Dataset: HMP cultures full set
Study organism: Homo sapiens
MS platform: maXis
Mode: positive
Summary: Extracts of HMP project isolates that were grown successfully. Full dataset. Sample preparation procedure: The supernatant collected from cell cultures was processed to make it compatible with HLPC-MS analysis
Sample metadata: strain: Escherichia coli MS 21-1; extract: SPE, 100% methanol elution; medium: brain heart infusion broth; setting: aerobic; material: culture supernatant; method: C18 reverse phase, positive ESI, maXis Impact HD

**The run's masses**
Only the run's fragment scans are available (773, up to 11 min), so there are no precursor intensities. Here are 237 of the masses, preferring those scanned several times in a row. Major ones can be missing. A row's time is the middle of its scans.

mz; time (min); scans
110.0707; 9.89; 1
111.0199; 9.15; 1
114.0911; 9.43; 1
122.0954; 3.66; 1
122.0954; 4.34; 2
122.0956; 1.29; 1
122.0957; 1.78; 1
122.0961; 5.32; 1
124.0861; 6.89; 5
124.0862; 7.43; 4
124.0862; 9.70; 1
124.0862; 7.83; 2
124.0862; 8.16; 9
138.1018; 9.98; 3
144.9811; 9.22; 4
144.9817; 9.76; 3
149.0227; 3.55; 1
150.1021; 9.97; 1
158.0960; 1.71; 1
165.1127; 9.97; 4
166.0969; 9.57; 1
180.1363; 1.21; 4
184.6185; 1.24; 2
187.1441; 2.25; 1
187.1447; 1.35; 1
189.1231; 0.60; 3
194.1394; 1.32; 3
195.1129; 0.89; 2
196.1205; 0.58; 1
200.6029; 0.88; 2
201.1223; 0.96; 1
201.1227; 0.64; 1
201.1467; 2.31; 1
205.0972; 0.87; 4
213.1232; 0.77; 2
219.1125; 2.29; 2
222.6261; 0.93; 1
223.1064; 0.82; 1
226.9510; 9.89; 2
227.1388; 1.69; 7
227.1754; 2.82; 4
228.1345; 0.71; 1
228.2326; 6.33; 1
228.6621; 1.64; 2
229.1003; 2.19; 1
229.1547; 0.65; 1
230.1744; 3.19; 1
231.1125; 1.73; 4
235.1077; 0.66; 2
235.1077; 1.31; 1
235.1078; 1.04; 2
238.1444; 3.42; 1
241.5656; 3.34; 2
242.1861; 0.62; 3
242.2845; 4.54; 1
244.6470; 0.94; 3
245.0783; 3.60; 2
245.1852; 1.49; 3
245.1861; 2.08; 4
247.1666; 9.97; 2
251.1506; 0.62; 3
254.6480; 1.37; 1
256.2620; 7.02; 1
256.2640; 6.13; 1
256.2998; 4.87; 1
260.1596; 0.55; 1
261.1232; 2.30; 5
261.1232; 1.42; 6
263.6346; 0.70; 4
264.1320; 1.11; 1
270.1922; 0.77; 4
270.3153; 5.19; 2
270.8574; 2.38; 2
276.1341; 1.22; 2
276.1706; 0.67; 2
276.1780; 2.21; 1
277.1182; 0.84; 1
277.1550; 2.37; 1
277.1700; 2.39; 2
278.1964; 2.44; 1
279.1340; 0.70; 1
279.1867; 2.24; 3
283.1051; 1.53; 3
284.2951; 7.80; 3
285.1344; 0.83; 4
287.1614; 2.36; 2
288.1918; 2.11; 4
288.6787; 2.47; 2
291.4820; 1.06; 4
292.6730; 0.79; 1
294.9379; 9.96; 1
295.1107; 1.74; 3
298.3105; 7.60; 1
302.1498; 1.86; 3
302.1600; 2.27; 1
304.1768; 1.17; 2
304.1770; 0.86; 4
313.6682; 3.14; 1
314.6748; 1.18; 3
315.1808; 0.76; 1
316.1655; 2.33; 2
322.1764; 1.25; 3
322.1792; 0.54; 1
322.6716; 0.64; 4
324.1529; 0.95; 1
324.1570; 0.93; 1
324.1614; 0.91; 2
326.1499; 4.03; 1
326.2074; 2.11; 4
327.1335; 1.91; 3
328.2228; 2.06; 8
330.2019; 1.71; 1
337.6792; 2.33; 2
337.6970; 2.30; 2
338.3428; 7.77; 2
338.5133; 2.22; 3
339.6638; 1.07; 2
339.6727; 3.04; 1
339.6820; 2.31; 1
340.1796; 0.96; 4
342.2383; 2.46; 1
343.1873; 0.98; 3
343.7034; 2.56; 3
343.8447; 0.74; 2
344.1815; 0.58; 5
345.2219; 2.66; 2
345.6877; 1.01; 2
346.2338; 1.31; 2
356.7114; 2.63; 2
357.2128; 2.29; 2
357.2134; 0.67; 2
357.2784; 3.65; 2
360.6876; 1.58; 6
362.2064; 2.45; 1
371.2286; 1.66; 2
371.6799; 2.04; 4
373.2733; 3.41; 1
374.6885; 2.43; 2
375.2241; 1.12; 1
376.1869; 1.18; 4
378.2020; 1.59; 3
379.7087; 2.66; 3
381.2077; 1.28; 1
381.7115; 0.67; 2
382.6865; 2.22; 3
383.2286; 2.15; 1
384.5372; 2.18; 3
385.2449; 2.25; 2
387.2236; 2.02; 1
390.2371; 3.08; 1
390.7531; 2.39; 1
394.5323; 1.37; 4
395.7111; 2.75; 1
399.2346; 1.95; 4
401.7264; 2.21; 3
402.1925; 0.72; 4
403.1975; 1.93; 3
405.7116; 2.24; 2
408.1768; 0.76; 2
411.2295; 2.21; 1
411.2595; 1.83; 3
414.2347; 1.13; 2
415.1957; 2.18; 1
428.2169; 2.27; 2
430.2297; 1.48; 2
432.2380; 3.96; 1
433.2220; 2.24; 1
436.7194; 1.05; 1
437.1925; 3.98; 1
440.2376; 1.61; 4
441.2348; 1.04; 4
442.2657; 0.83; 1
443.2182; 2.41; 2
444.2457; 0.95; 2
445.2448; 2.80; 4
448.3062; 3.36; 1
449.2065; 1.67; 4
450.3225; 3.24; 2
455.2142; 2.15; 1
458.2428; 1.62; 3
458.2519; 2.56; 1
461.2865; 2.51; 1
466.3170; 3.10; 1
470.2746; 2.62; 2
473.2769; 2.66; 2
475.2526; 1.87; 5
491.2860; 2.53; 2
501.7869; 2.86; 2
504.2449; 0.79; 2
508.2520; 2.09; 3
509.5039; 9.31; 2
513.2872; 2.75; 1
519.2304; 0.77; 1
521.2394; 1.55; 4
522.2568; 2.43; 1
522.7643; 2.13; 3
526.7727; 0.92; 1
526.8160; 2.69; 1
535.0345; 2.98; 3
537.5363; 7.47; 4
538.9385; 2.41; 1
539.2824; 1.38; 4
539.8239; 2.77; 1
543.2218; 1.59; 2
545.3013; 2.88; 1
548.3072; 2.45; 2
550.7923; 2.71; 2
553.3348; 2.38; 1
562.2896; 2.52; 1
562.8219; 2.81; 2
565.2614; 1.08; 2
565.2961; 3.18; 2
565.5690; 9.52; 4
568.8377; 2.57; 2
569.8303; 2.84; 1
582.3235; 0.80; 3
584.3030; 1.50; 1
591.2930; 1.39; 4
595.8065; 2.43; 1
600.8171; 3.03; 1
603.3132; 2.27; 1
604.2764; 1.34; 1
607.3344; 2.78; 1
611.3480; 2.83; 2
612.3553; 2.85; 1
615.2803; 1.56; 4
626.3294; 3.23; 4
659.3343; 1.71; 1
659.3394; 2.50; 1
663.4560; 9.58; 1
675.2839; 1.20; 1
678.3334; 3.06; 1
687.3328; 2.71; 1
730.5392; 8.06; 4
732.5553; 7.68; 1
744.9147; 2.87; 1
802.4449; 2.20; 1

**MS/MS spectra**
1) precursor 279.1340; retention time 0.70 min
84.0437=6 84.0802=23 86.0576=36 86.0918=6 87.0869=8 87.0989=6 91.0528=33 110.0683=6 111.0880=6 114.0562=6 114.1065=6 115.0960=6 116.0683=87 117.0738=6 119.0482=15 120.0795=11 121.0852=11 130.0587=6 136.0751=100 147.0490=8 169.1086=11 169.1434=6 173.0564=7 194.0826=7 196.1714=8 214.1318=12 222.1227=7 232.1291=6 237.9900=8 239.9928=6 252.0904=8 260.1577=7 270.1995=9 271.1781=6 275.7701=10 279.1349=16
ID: Tentatively tyrosyl-proline, NC(Cc1ccc(O)cc1)C(=O)N1CCCC1C(=O)O or a related isomer (C14H18N2O4, [M+H]+).
Fragment ions: 279.1349: C14H19N2O4+ precursor | 173.0564: C6H9N2O4+ | 136.0751: C8H10NO+ | 121.0852: C5H13O3+ | 119.0482: C8H7O+ | 91.0528: C7H7+ | 84.0802: C5H10N+ | 84.0437: C4H6NO+
Ranked candidates for C14H18N2O4 [M+H]+: tyrosyl-proline, NC(Cc1ccc(O)cc1)C(=O)N1CCCC1C(=O)O 0.41 | other 0.59

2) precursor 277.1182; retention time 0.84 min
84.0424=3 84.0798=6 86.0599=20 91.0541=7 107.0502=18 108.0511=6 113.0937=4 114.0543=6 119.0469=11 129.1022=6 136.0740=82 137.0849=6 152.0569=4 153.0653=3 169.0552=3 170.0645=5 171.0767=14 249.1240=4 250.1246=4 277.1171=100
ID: Tentatively cyclo(3-Hydroxy-Pro-Tyr), O=C1NC(Cc2ccc(O)cc2)C(=O)N2CC(O)CC12 or a related isomer (C14H16N2O4, [M+H]+).
Fragment ions: 277.1171: C14H17N2O4+ precursor | 249.1240: C13H17N2O3+ | 171.0767: C7H11N2O3+ | 153.0653: C7H9N2O2+ | 136.0740: C8H10NO+ | 129.1022: C6H13N2O+ | 114.0543: C5H8NO2+ | 91.0541: C7H7+ | 86.0599: C4H8NO+ | 84.0798: C5H10N+

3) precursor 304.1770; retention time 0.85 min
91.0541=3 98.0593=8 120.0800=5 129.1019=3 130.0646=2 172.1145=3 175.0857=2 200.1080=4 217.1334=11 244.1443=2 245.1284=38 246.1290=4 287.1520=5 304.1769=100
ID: Likely N=C(N)NCCCC1NC(=O)C(Cc2ccccc2)NC1=O or a close isomer (C15H21N5O2, [M+H]+).
Fragment ions: 304.1769: C15H22N5O2+ precursor | 245.1284: C14H17N2O2+ | 244.1443: C14H18N3O+ | 217.1334: C13H17N2O+ | 175.0857: C10H11N2O+ | 130.0646: C9H8N+ | 129.1019: C6H13N2O+ | 98.0593: C5H8NO+ | 91.0541: C7H7+

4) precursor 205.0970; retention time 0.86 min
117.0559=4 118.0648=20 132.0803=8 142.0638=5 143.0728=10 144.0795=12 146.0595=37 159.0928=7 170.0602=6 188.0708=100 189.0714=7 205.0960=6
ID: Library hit: Tryptophan; C11H12N2O2; [M+H]+; NC(Cc1c[nH]c2ccccc12)C(=O)O. The isomer O=C(O)CNCc1c[nH]c2ccccc12 fits about as well.
Fragment ions: 205.0960: C11H13N2O2+ precursor | 188.0708: C11H10NO2+ | 170.0602: C11H8NO+ | 146.0595: C9H8NO+ | 144.0795: C10H10N+ | 143.0728: C10H9N+• | 142.0638: C10H8N+ | 132.0803: C9H10N+ | 118.0648: C8H8N+

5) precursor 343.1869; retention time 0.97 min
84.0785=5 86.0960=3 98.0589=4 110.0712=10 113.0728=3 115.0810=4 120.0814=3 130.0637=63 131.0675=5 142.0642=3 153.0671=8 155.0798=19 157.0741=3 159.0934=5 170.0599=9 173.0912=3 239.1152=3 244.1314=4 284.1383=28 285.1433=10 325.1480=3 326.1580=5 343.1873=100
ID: Tentatively NC(N)=NCCCC1NC(=O)C(Cc2c[nH]c3ccccc23)NC1=O or a related isomer (C17H22N6O2, [M+H]+). A better scan would help confirm this.
Fragment ions: 343.1873: C17H23N6O2+ precursor | 326.1580: C17H20N5O2+ | 284.1383: C16H18N3O2+ | 170.0599: C11H8NO+ | 155.0798: C5H9N5O+• | 142.0642: C10H8N+ | 130.0637: C9H8N+ | 110.0712: C5H8N3+ | 98.0589: C5H8NO+ | 86.0960: C5H12N+

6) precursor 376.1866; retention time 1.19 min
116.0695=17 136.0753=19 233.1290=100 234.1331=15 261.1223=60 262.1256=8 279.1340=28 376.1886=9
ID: Likely Pro-Tyr-Pro, O=C(NC(Cc1ccc(O)cc1)C(=O)N1CCCC1C(=O)O)C1CCCN1 or a close isomer (C19H25N3O5, [M+H]+).
Fragment ions: 376.1886: C19H26N3O5+ precursor | 279.1340: C14H19N2O4+ | 261.1223: C14H17N2O3+ | 233.1290: C13H17N2O2+ | 136.0753: C8H10NO+ | 116.0695: C5H10NO2+

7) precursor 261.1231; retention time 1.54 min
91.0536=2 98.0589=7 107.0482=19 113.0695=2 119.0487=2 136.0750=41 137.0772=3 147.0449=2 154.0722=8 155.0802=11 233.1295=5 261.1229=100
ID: C14H16N2O3, [M+H]+: cyclo(tyrosyl-prolyl) or an isomer (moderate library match). O=C1C(Cc2ccc(O)cc2)N=C(O)C2CCCN12.
Fragment ions: 261.1229: C14H17N2O3+ precursor | 233.1295: C13H17N2O2+ | 155.0802: C7H11N2O2+ | 154.0722: C7H10N2O2+• | 136.0750: C8H10NO+ | 119.0487: C8H7O+ | 113.0695: C5H9N2O+ | 107.0482: C7H7O+ | 98.0589: C5H8NO+ | 91.0536: C7H7+

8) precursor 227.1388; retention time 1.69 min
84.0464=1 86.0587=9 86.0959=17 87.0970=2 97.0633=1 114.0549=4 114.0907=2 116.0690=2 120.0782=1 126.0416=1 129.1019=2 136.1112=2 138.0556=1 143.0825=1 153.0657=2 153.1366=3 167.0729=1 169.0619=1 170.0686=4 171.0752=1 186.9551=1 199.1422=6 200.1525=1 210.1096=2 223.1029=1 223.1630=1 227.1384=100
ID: [M+H]+ of C11H18N2O3. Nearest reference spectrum cyclo(L-Leu-L-4-Hyp), CC(C)CC1NC(=O)C2CC(O)CN2C1=O; the fit is partial, so an isomer is as likely.
Fragment ions: 227.1384: C11H19N2O3+ precursor | 199.1422: C10H19N2O2+ | 136.1112: C9H14N+ | 114.0907: C6H12NO+ | 114.0549: C5H8NO2+ | 86.0959: C5H12N+ | 86.0587: C4H8NO+

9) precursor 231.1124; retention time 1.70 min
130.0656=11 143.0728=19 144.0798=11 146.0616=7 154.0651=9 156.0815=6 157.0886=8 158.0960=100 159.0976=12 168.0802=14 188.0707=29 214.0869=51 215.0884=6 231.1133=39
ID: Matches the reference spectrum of Tetrahydroharman-3-carboxylic acid. Formula C13H14N2O2, ion [M+H]+, structure CC1NC(C(=O)O)Cc2c1[nH]c1ccccc21.
Fragment ions: 231.1133: C13H15N2O2+ precursor | 214.0869: C13H12NO2+ | 188.0707: C11H10NO2+ | 168.0802: C12H10N+ | 158.0960: C11H12N+ | 156.0815: C11H10N+ | 154.0651: C11H8N+ | 144.0798: C10H10N+ | 143.0728: C10H9N+• | 130.0656: C9H8N+ indolylmethyl (quinolinium)

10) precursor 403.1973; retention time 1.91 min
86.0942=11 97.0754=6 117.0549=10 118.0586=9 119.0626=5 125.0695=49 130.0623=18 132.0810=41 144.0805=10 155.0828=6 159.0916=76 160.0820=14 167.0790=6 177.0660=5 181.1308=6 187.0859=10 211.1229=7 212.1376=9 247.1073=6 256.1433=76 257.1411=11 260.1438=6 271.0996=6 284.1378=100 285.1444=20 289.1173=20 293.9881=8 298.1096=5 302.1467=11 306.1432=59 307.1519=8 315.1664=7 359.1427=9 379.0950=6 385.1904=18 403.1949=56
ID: Tentatively CC(O)C(NC(=O)C(Cc1c[nH]c2ccccc12)NC(=O)C1CCCN1)C(=O)O or a related isomer (C20H26N4O5, [M+H]+).
Fragment ions: 403.1949: C20H27N4O5+ precursor | 315.1664: C13H23N4O5+ | 307.1519: C17H23O5+ | 306.1432: C15H20N3O4+ | 302.1467: C16H20N3O3+ | 289.1173: C15H17N2O4+ | 285.1444: C13H21N2O5+ | 284.1378: C16H18N3O2+ | 260.1438: C19H18N+ | 257.1411: C16H19NO2+• | 256.1433: C15H18N3O+ | 247.1073: C13H15N2O3+ | 212.1376: C10H18N3O2+ | 211.1229: C14H15N2+ | 187.0859: C11H11N2O+ | 177.0660: C9H9N2O2+ | 159.0916: C10H11N2+ | 144.0805: C10H10N+ | 132.0810: C9H10N+ | 125.0695: C6H9N2O+ | 117.0549: C5H9O3+ | 97.0754: C5H9N2+

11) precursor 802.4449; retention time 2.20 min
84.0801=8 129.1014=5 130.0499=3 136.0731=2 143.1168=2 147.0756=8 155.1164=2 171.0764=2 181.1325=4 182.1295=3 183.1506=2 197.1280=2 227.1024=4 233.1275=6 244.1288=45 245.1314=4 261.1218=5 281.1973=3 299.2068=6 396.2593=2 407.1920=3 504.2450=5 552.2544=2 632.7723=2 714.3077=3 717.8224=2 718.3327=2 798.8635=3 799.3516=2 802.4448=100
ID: Tentatively CC(NC(=O)C(N)CCCCN)C(=O)NC(C(=O)N1CCCC1C(=O)NC(Cc1ccc(O)cc1)C(=O)N1CCCC1C(=O)NC(CCC(N)=O)C(=O)O)C(C)C or a related isomer (C38H59N9O10, [M+H]+).
Fragment ions: 802.4448: C38H60N9O10+ precursor | 299.2068: C14H27N4O3+ | 281.1973: C14H25N4O2+ | 233.1275: C13H17N2O2+ | 197.1280: C10H17N2O2+ | 181.1325: C10H17N2O+ | 171.0764: C7H11N2O3+ | 147.0756: C5H11N2O3+ | 143.1168: C7H15N2O+ | 130.0499: C5H8NO3+ | 129.1014: C6H13N2O+ | 84.0801: C5H10N+

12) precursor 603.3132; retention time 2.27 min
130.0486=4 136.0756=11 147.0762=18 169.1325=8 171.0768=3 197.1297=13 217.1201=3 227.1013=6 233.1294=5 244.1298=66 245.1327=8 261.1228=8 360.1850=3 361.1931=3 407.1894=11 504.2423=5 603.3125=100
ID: Likely CC(C)C(N)C(=O)N1CCCC1C(=O)NC(Cc1ccc(O)cc1)C(=O)N1CCCC1C(=O)NC(CCC(N)=O)C(=O)O or a close isomer (C29H42N6O8, [M+H]+). Class: Polypeptides.
Fragment ions: 603.3125: C29H43N6O8+ precursor | 504.2423: C24H34N5O7+ | 360.1850: C14H26N5O6+ | 261.1228: C14H17N2O3+ | 233.1294: C13H17N2O2+ | 227.1013: C10H15N2O4+ | 171.0768: C7H11N2O3+ | 169.1325: C9H17N2O+ | 147.0762: C5H11N2O3+ | 136.0756: C8H10NO+ | 130.0486: C5H8NO3+

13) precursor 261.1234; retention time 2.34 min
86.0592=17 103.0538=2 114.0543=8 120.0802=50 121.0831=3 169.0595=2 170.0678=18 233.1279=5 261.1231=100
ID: [M+H]+ of C14H16N2O3. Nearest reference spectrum cyclo(Phe-4-Hyp), OC1CC2C(=O)NC(Cc3ccccc3)C(=O)N2C1; the fit is partial, so an isomer is as likely.
Fragment ions: 261.1231: C14H17N2O3+ precursor | 233.1279: C13H17N2O2+ | 170.0678: C7H10N2O3+• | 114.0543: C5H8NO2+ | 103.0538: C8H7+

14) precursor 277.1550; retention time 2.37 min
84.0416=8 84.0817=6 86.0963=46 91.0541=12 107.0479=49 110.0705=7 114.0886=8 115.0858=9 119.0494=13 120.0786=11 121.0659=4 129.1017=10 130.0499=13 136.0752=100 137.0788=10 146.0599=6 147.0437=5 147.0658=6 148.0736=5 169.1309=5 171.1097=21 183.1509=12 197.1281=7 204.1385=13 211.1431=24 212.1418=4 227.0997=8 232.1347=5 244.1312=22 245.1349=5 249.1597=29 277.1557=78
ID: Level 3: C15H20N2O3 | [M+H]+ | Cyclo(Tyr-Leu) or isomer | N1C(=O)C(Cc2ccc(O)cc2)NC(=O)C1CC(C)C.
Fragment ions: 277.1557: C15H21N2O3+ precursor | 249.1597: C14H21N2O2+ | 204.1385: C13H18NO+ | 147.0437: C9H7O2+ | 136.0752: C8H10NO+ | 119.0494: C8H7O+ | 107.0479: C7H7O+ | 91.0541: C7H7+ | 86.0963: C5H12N+ | 84.0817: C5H10N+

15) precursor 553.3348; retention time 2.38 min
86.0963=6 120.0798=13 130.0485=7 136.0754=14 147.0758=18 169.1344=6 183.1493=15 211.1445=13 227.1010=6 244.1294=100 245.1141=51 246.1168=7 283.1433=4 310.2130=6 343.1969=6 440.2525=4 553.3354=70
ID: Tentatively CC(C)CC(N)C(=O)N1CCCC1C(=O)NC(C(=O)N1CCCC1C(=O)NC(CCC(N)=O)C(=O)O)C(C)C or a related isomer (C26H44N6O7, [M+H]+).
Fragment ions: 553.3354: C26H45N6O7+ precursor | 343.1969: C15H27N4O5+ | 283.1433: C17H19N2O2+ | 244.1294: C10H18N3O4+ | 227.1010: C10H15N2O4+ | 211.1445: C11H19N2O2+ | 183.1493: C10H19N2O+ | 147.0758: C5H11N2O3+ | 136.0754: C8H10NO+ | 130.0485: C5H8NO3+ | 86.0963: C5H12N+

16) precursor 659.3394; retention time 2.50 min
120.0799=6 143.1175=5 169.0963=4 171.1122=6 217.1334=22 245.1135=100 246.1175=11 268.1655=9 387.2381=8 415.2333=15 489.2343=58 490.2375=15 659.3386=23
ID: Likely CC(NC(=O)C(N)C(C)C)C(=O)N1CCCC1C(=O)NC(Cc1ccccc1)C(=O)N1CCCC1C(=O)NC(CCC(=O)O)C(=O)O or a close isomer (C32H46N6O9, [M+H]+).
Fragment ions: 659.3386: C32H47N6O9+ precursor | 268.1655: C13H22N3O3+ | 217.1334: C13H17N2O+ | 171.1122: C8H15N2O2+ | 169.0963: C8H13N2O2+ | 143.1175: C7H15N2O+

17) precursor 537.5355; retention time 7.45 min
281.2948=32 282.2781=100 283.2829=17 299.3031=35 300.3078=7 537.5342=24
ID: Tentatively N-[2-(hexadecanoylamino)ethyl]hexadecanamide, CCCCCCCCCCCCCCCC(=O)NCCNC(=O)CCCCCCCCCCCCCCC or a related isomer (C34H68N2O2, [M+H]+).
Fragment ions: 537.5342: C34H69N2O2+ precursor | 299.3031: C18H39N2O+ | 282.2781: C18H36NO+ | 281.2948: C18H37N2+

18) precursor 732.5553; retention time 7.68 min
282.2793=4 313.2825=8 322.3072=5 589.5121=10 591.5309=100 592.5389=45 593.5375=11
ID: PE 35:1, C40H78NO8P, [M+H]+; phosphatidylethanolamine by its class-specific fragments. Only the total of carbons and double bonds is known.
Fragment ions: 592.5389: C34H75NO4P+ | 591.5309: C38H71O4+ | 322.3072: C21H40NO+ | 282.2793: C18H36NO+

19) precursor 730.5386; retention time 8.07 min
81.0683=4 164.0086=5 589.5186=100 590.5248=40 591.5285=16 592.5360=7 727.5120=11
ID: [M+H]+ of PE 35:2, C40H76NO8P (rule-based lipid annotation).
Fragment ions: 589.5186: C38H69O4+

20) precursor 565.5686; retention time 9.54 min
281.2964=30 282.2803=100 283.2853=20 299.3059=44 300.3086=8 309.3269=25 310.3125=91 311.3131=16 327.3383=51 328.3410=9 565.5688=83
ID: Likely N-[2-(hexadecanoylamino)ethyl]octadecanamide, CCCCCCCCCCCCCCCCCC(=O)NCCNC(=O)CCCCCCCCCCCCCCC or a close isomer (C36H72N2O2, [M+H]+). Class: Fatty Acyls.
Fragment ions: 565.5688: C36H73N2O2+ precursor | 327.3383: C20H43N2O+ | 309.3269: C20H41N2+ | 299.3059: C18H39N2O+ | 282.2803: C18H36NO+ | 281.2964: C18H37N2+

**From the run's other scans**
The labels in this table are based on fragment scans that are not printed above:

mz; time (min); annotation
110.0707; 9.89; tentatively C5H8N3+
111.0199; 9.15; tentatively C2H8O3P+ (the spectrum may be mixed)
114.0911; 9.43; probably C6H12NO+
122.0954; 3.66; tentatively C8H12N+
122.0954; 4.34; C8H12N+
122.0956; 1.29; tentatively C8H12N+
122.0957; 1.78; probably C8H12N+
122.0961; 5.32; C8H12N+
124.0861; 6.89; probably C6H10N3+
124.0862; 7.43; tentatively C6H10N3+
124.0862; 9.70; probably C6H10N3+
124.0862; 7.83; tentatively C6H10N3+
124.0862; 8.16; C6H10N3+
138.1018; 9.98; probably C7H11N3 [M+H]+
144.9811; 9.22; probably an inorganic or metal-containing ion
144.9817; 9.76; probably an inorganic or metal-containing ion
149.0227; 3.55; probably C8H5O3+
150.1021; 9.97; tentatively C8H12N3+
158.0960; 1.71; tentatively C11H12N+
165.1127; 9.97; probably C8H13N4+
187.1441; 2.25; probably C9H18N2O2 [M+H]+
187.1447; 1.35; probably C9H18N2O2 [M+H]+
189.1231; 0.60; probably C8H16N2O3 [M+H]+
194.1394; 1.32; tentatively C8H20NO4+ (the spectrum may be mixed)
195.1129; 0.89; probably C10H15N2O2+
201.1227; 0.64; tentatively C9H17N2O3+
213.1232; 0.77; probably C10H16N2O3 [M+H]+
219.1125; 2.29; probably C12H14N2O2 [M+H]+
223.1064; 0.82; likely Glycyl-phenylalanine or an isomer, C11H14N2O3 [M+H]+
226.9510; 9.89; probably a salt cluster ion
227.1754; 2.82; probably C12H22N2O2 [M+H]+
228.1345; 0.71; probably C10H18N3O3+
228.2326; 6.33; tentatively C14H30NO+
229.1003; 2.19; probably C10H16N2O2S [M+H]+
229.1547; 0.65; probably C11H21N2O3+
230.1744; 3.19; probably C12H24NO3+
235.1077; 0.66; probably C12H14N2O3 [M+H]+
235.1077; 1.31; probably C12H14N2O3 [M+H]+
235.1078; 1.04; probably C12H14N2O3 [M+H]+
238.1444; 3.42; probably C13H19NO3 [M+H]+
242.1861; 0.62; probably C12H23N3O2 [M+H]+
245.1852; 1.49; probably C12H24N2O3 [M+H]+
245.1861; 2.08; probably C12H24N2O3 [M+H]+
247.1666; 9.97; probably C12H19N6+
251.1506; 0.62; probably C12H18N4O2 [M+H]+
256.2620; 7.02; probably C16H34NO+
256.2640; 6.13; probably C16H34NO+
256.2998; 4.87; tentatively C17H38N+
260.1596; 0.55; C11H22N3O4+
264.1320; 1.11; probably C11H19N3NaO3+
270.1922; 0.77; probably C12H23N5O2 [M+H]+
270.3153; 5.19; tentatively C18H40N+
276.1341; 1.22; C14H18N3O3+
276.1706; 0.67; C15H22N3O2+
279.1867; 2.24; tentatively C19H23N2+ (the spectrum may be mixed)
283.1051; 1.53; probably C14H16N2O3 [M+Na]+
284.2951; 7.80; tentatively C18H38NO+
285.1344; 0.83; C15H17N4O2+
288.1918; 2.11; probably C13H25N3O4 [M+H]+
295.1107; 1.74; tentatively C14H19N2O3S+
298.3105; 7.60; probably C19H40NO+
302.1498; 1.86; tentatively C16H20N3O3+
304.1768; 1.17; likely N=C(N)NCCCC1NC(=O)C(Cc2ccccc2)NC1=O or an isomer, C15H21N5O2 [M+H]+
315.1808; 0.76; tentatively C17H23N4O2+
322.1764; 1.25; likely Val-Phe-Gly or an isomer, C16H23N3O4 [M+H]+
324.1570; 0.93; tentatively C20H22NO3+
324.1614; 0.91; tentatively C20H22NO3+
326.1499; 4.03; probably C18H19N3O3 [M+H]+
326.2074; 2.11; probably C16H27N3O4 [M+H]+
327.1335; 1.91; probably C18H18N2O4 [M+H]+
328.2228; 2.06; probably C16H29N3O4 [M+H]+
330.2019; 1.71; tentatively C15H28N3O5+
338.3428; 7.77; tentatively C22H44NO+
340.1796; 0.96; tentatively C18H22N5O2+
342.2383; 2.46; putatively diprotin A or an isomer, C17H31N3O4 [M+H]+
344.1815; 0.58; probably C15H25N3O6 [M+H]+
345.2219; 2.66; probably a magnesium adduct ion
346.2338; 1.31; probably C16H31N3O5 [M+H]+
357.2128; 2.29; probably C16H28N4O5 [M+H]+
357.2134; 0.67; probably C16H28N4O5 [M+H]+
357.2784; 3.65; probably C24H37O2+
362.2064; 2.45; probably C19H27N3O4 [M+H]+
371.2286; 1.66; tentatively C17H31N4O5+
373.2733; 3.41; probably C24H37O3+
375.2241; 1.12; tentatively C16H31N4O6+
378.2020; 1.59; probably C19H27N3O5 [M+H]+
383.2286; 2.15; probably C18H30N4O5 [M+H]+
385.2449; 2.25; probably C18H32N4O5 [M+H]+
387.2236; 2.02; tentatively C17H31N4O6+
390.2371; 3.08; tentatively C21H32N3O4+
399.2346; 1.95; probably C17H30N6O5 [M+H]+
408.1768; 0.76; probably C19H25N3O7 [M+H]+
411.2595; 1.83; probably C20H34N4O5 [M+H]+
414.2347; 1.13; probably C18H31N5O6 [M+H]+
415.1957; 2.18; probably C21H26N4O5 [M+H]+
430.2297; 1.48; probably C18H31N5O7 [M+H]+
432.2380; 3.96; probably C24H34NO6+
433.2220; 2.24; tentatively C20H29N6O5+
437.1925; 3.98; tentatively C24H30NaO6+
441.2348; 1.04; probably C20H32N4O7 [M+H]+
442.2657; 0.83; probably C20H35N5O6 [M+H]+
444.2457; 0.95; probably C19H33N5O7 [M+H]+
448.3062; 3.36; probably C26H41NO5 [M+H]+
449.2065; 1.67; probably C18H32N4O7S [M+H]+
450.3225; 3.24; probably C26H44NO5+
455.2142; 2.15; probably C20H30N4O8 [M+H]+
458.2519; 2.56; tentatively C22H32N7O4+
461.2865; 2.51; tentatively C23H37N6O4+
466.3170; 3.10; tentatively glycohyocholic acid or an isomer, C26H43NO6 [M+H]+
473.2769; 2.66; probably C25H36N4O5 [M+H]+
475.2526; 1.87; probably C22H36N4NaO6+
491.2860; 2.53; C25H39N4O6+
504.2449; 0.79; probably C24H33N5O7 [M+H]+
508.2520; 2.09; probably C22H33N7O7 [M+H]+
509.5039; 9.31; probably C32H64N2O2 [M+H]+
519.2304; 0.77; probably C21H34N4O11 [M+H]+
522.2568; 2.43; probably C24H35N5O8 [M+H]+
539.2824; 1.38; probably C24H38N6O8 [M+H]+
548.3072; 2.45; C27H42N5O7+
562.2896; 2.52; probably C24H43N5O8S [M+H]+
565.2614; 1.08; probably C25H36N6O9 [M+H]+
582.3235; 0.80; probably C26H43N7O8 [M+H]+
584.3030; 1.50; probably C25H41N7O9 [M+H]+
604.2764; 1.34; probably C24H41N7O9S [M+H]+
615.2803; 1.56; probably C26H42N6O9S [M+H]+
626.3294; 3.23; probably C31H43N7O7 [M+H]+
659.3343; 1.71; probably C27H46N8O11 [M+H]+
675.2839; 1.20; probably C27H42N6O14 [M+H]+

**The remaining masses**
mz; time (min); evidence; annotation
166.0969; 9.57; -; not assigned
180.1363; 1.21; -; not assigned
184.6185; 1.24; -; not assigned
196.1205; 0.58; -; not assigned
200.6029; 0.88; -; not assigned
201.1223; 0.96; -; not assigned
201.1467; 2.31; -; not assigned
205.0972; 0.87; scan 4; putatively Tryptophan or an isomer, C11H12N2O2 [M+H]+
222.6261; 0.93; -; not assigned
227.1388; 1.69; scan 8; tentatively cyclo(L-Leu-L-4-Hyp) or an isomer, C11H18N2O3 [M+H]+
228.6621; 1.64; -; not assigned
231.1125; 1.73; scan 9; putatively Tetrahydroharman-3-carboxylic acid, C13H14N2O2 [M+H]+
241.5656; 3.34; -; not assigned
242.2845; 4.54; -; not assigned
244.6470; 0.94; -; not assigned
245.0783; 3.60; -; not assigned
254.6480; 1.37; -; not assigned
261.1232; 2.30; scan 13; tentatively cyclo(Phe-4-Hyp) or an isomer, C14H16N2O3 [M+H]+
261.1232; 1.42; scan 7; tentatively cyclo(tyrosyl-prolyl) or an isomer, C14H16N2O3 [M+H]+
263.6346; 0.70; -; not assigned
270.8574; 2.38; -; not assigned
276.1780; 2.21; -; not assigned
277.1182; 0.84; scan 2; tentatively cyclo(3-Hydroxy-Pro-Tyr) or an isomer, C14H16N2O4 [M+H]+
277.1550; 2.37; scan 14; tentatively Cyclo(Tyr-Leu) or an isomer, C15H20N2O3 [M+H]+
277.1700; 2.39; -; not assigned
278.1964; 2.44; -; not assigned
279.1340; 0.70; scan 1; tentatively tyrosyl-proline or an isomer, C14H18N2O4 [M+H]+
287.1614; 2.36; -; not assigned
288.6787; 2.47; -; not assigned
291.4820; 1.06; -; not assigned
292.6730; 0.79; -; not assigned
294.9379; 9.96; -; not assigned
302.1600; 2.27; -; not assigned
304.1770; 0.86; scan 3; likely N=C(N)NCCCC1NC(=O)C(Cc2ccccc2)NC1=O or an isomer, C15H21N5O2 [M+H]+
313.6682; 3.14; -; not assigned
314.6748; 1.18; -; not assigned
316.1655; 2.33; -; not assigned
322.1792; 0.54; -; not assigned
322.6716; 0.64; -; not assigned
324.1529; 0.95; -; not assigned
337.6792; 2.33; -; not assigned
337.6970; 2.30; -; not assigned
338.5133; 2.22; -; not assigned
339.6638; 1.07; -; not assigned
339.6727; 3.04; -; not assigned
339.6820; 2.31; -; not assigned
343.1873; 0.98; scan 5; tentatively NC(N)=NCCCC1NC(=O)C(Cc2c[nH]c3ccccc23)NC1=O or an isomer, C17H22N6O2 [M+H]+
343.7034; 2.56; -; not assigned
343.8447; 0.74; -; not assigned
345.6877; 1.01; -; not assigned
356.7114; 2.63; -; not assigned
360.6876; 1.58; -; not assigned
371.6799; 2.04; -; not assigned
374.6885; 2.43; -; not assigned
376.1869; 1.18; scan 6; likely Pro-Tyr-Pro or an isomer, C19H25N3O5 [M+H]+
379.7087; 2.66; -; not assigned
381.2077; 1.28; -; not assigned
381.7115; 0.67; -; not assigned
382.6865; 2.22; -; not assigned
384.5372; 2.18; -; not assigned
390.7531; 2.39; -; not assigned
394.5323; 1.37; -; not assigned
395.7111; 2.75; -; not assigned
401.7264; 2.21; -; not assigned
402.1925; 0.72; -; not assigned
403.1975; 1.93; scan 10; tentatively CC(O)C(NC(=O)C(Cc1c[nH]c2ccccc12)NC(=O)C1CCCN1)C(=O)O or an isomer, C20H26N4O5 [M+H]+
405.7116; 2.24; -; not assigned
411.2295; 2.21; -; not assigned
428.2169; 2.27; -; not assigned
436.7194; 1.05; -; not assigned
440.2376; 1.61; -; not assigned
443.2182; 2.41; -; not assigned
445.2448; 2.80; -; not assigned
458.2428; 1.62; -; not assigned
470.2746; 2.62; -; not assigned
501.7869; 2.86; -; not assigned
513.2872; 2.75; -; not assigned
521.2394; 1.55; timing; probably [2M+H]+ of the molecule that gives 283.1051 (C14H16N2O3)
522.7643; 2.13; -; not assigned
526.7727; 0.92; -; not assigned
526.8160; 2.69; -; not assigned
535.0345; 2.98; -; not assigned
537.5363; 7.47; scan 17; tentatively N-[2-(hexadecanoylamino)ethyl]hexadecanamide or an isomer, C34H68N2O2 [M+H]+, usually a lab contaminant
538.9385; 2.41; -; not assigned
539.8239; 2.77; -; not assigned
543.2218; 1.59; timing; probably [2M+Na]+ of the molecule that gives 283.1051 (C14H16N2O3)
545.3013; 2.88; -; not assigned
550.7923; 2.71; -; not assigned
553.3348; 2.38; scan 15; tentatively CC(C)CC(N)C(=O)N1CCCC1C(=O)NC(C(=O)N1CCCC1C(=O)NC(CCC(N)=O)C(=O)O)C(C)C or an isomer, C26H44N6O7 [M+H]+
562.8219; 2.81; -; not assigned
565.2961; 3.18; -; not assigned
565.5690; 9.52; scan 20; likely N-[2-(hexadecanoylamino)ethyl]octadecanamide or an isomer, C36H72N2O2 [M+H]+, usually a lab contaminant
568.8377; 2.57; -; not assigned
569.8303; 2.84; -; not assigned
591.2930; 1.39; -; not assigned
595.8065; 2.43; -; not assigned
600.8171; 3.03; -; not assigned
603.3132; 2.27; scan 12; likely CC(C)C(N)C(=O)N1CCCC1C(=O)NC(Cc1ccc(O)cc1)C(=O)N1CCCC1C(=O)NC(CCC(N)=O)C(=O)O or an isomer, C29H42N6O8 [M+H]+
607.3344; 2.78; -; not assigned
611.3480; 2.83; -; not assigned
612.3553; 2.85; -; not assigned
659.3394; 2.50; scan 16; likely CC(NC(=O)C(N)C(C)C)C(=O)N1CCCC1C(=O)NC(Cc1ccccc1)C(=O)N1CCCC1C(=O)NC(CCC(=O)O)C(=O)O or an isomer, C32H46N6O9 [M+H]+
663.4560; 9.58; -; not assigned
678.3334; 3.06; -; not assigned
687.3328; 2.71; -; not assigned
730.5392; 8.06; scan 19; PE 35:2, C40H76NO8P [M+H]+
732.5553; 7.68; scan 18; PE 35:1, C40H78NO8P [M+H]+
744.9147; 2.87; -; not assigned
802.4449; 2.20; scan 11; tentatively CC(NC(=O)C(N)CCCCN)C(=O)NC(C(=O)N1CCCC1C(=O)NC(Cc1ccc(O)cc1)C(=O)N1CCCC1C(=O)NC(CCC(N)=O)C(=O)O)C(C)C or an isomer, C38H59N9O10 [M+H]+

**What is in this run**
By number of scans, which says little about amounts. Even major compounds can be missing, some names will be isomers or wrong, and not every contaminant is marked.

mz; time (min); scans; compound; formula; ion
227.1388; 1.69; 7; tentatively cyclo(L-Leu-L-4-Hyp) or an isomer; C11H18N2O3; [M+H]+
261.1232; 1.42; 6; tentatively cyclo(tyrosyl-prolyl) or an isomer; C14H16N2O3; [M+H]+
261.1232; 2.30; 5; tentatively cyclo(Phe-4-Hyp) or an isomer; C14H16N2O3; [M+H]+
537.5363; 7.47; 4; tentatively N-[2-(hexadecanoylamino)ethyl]hexadecanamide or an isomer, usually a lab contaminant; C34H68N2O2; [M+H]+
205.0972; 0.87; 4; putatively Tryptophan or an isomer; C11H12N2O2; [M+H]+
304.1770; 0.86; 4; likely N=C(N)NCCCC1NC(=O)C(Cc2ccccc2)NC1=O or an isomer; C15H21N5O2; [M+H]+
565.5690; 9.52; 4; likely N-[2-(hexadecanoylamino)ethyl]octadecanamide or an isomer, usually a lab contaminant; C36H72N2O2; [M+H]+
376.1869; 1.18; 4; likely Pro-Tyr-Pro or an isomer; C19H25N3O5; [M+H]+
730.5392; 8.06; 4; PE 35:2; C40H76NO8P; [M+H]+
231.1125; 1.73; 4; putatively Tetrahydroharman-3-carboxylic acid; C13H14N2O2; [M+H]+
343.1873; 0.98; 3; tentatively NC(N)=NCCCC1NC(=O)C(Cc2c[nH]c3ccccc23)NC1=O or an isomer; C17H22N6O2; [M+H]+
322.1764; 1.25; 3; likely Val-Phe-Gly or an isomer; C16H23N3O4; [M+H]+
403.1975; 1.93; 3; tentatively CC(O)C(NC(=O)C(Cc1c[nH]c2ccccc12)NC(=O)C1CCCN1)C(=O)O or an isomer; C20H26N4O5; [M+H]+
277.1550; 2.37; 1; tentatively Cyclo(Tyr-Leu) or an isomer; C15H20N2O3; [M+H]+
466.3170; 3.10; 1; tentatively glycohyocholic acid or an isomer; C26H43NO6; [M+H]+
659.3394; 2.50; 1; likely CC(NC(=O)C(N)C(C)C)C(=O)N1CCCC1C(=O)NC(Cc1ccccc1)C(=O)N1CCCC1C(=O)NC(CCC(=O)O)C(=O)O or an isomer; C32H46N6O9; [M+H]+
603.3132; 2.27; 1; likely CC(C)C(N)C(=O)N1CCCC1C(=O)NC(Cc1ccc(O)cc1)C(=O)N1CCCC1C(=O)NC(CCC(N)=O)C(=O)O or an isomer; C29H42N6O8; [M+H]+
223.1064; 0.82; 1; likely Glycyl-phenylalanine or an isomer; C11H14N2O3; [M+H]+
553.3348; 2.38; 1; tentatively CC(C)CC(N)C(=O)N1CCCC1C(=O)NC(C(=O)N1CCCC1C(=O)NC(CCC(N)=O)C(=O)O)C(C)C or an isomer; C26H44N6O7; [M+H]+
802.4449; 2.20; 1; tentatively CC(NC(=O)C(N)CCCCN)C(=O)NC(C(=O)N1CCCC1C(=O)NC(Cc1ccc(O)cc1)C(=O)N1CCCC1C(=O)NC(CCC(N)=O)C(=O)O)C(C)C or an isomer; C38H59N9O10; [M+H]+
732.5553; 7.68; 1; PE 35:1; C40H78NO8P; [M+H]+
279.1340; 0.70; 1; tentatively tyrosyl-proline or an isomer; C14H18N2O4; [M+H]+
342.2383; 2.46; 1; putatively diprotin A or an isomer; C17H31N3O4; [M+H]+
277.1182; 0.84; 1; tentatively cyclo(3-Hydroxy-Pro-Tyr) or an isomer; C14H16N2O4; [M+H]+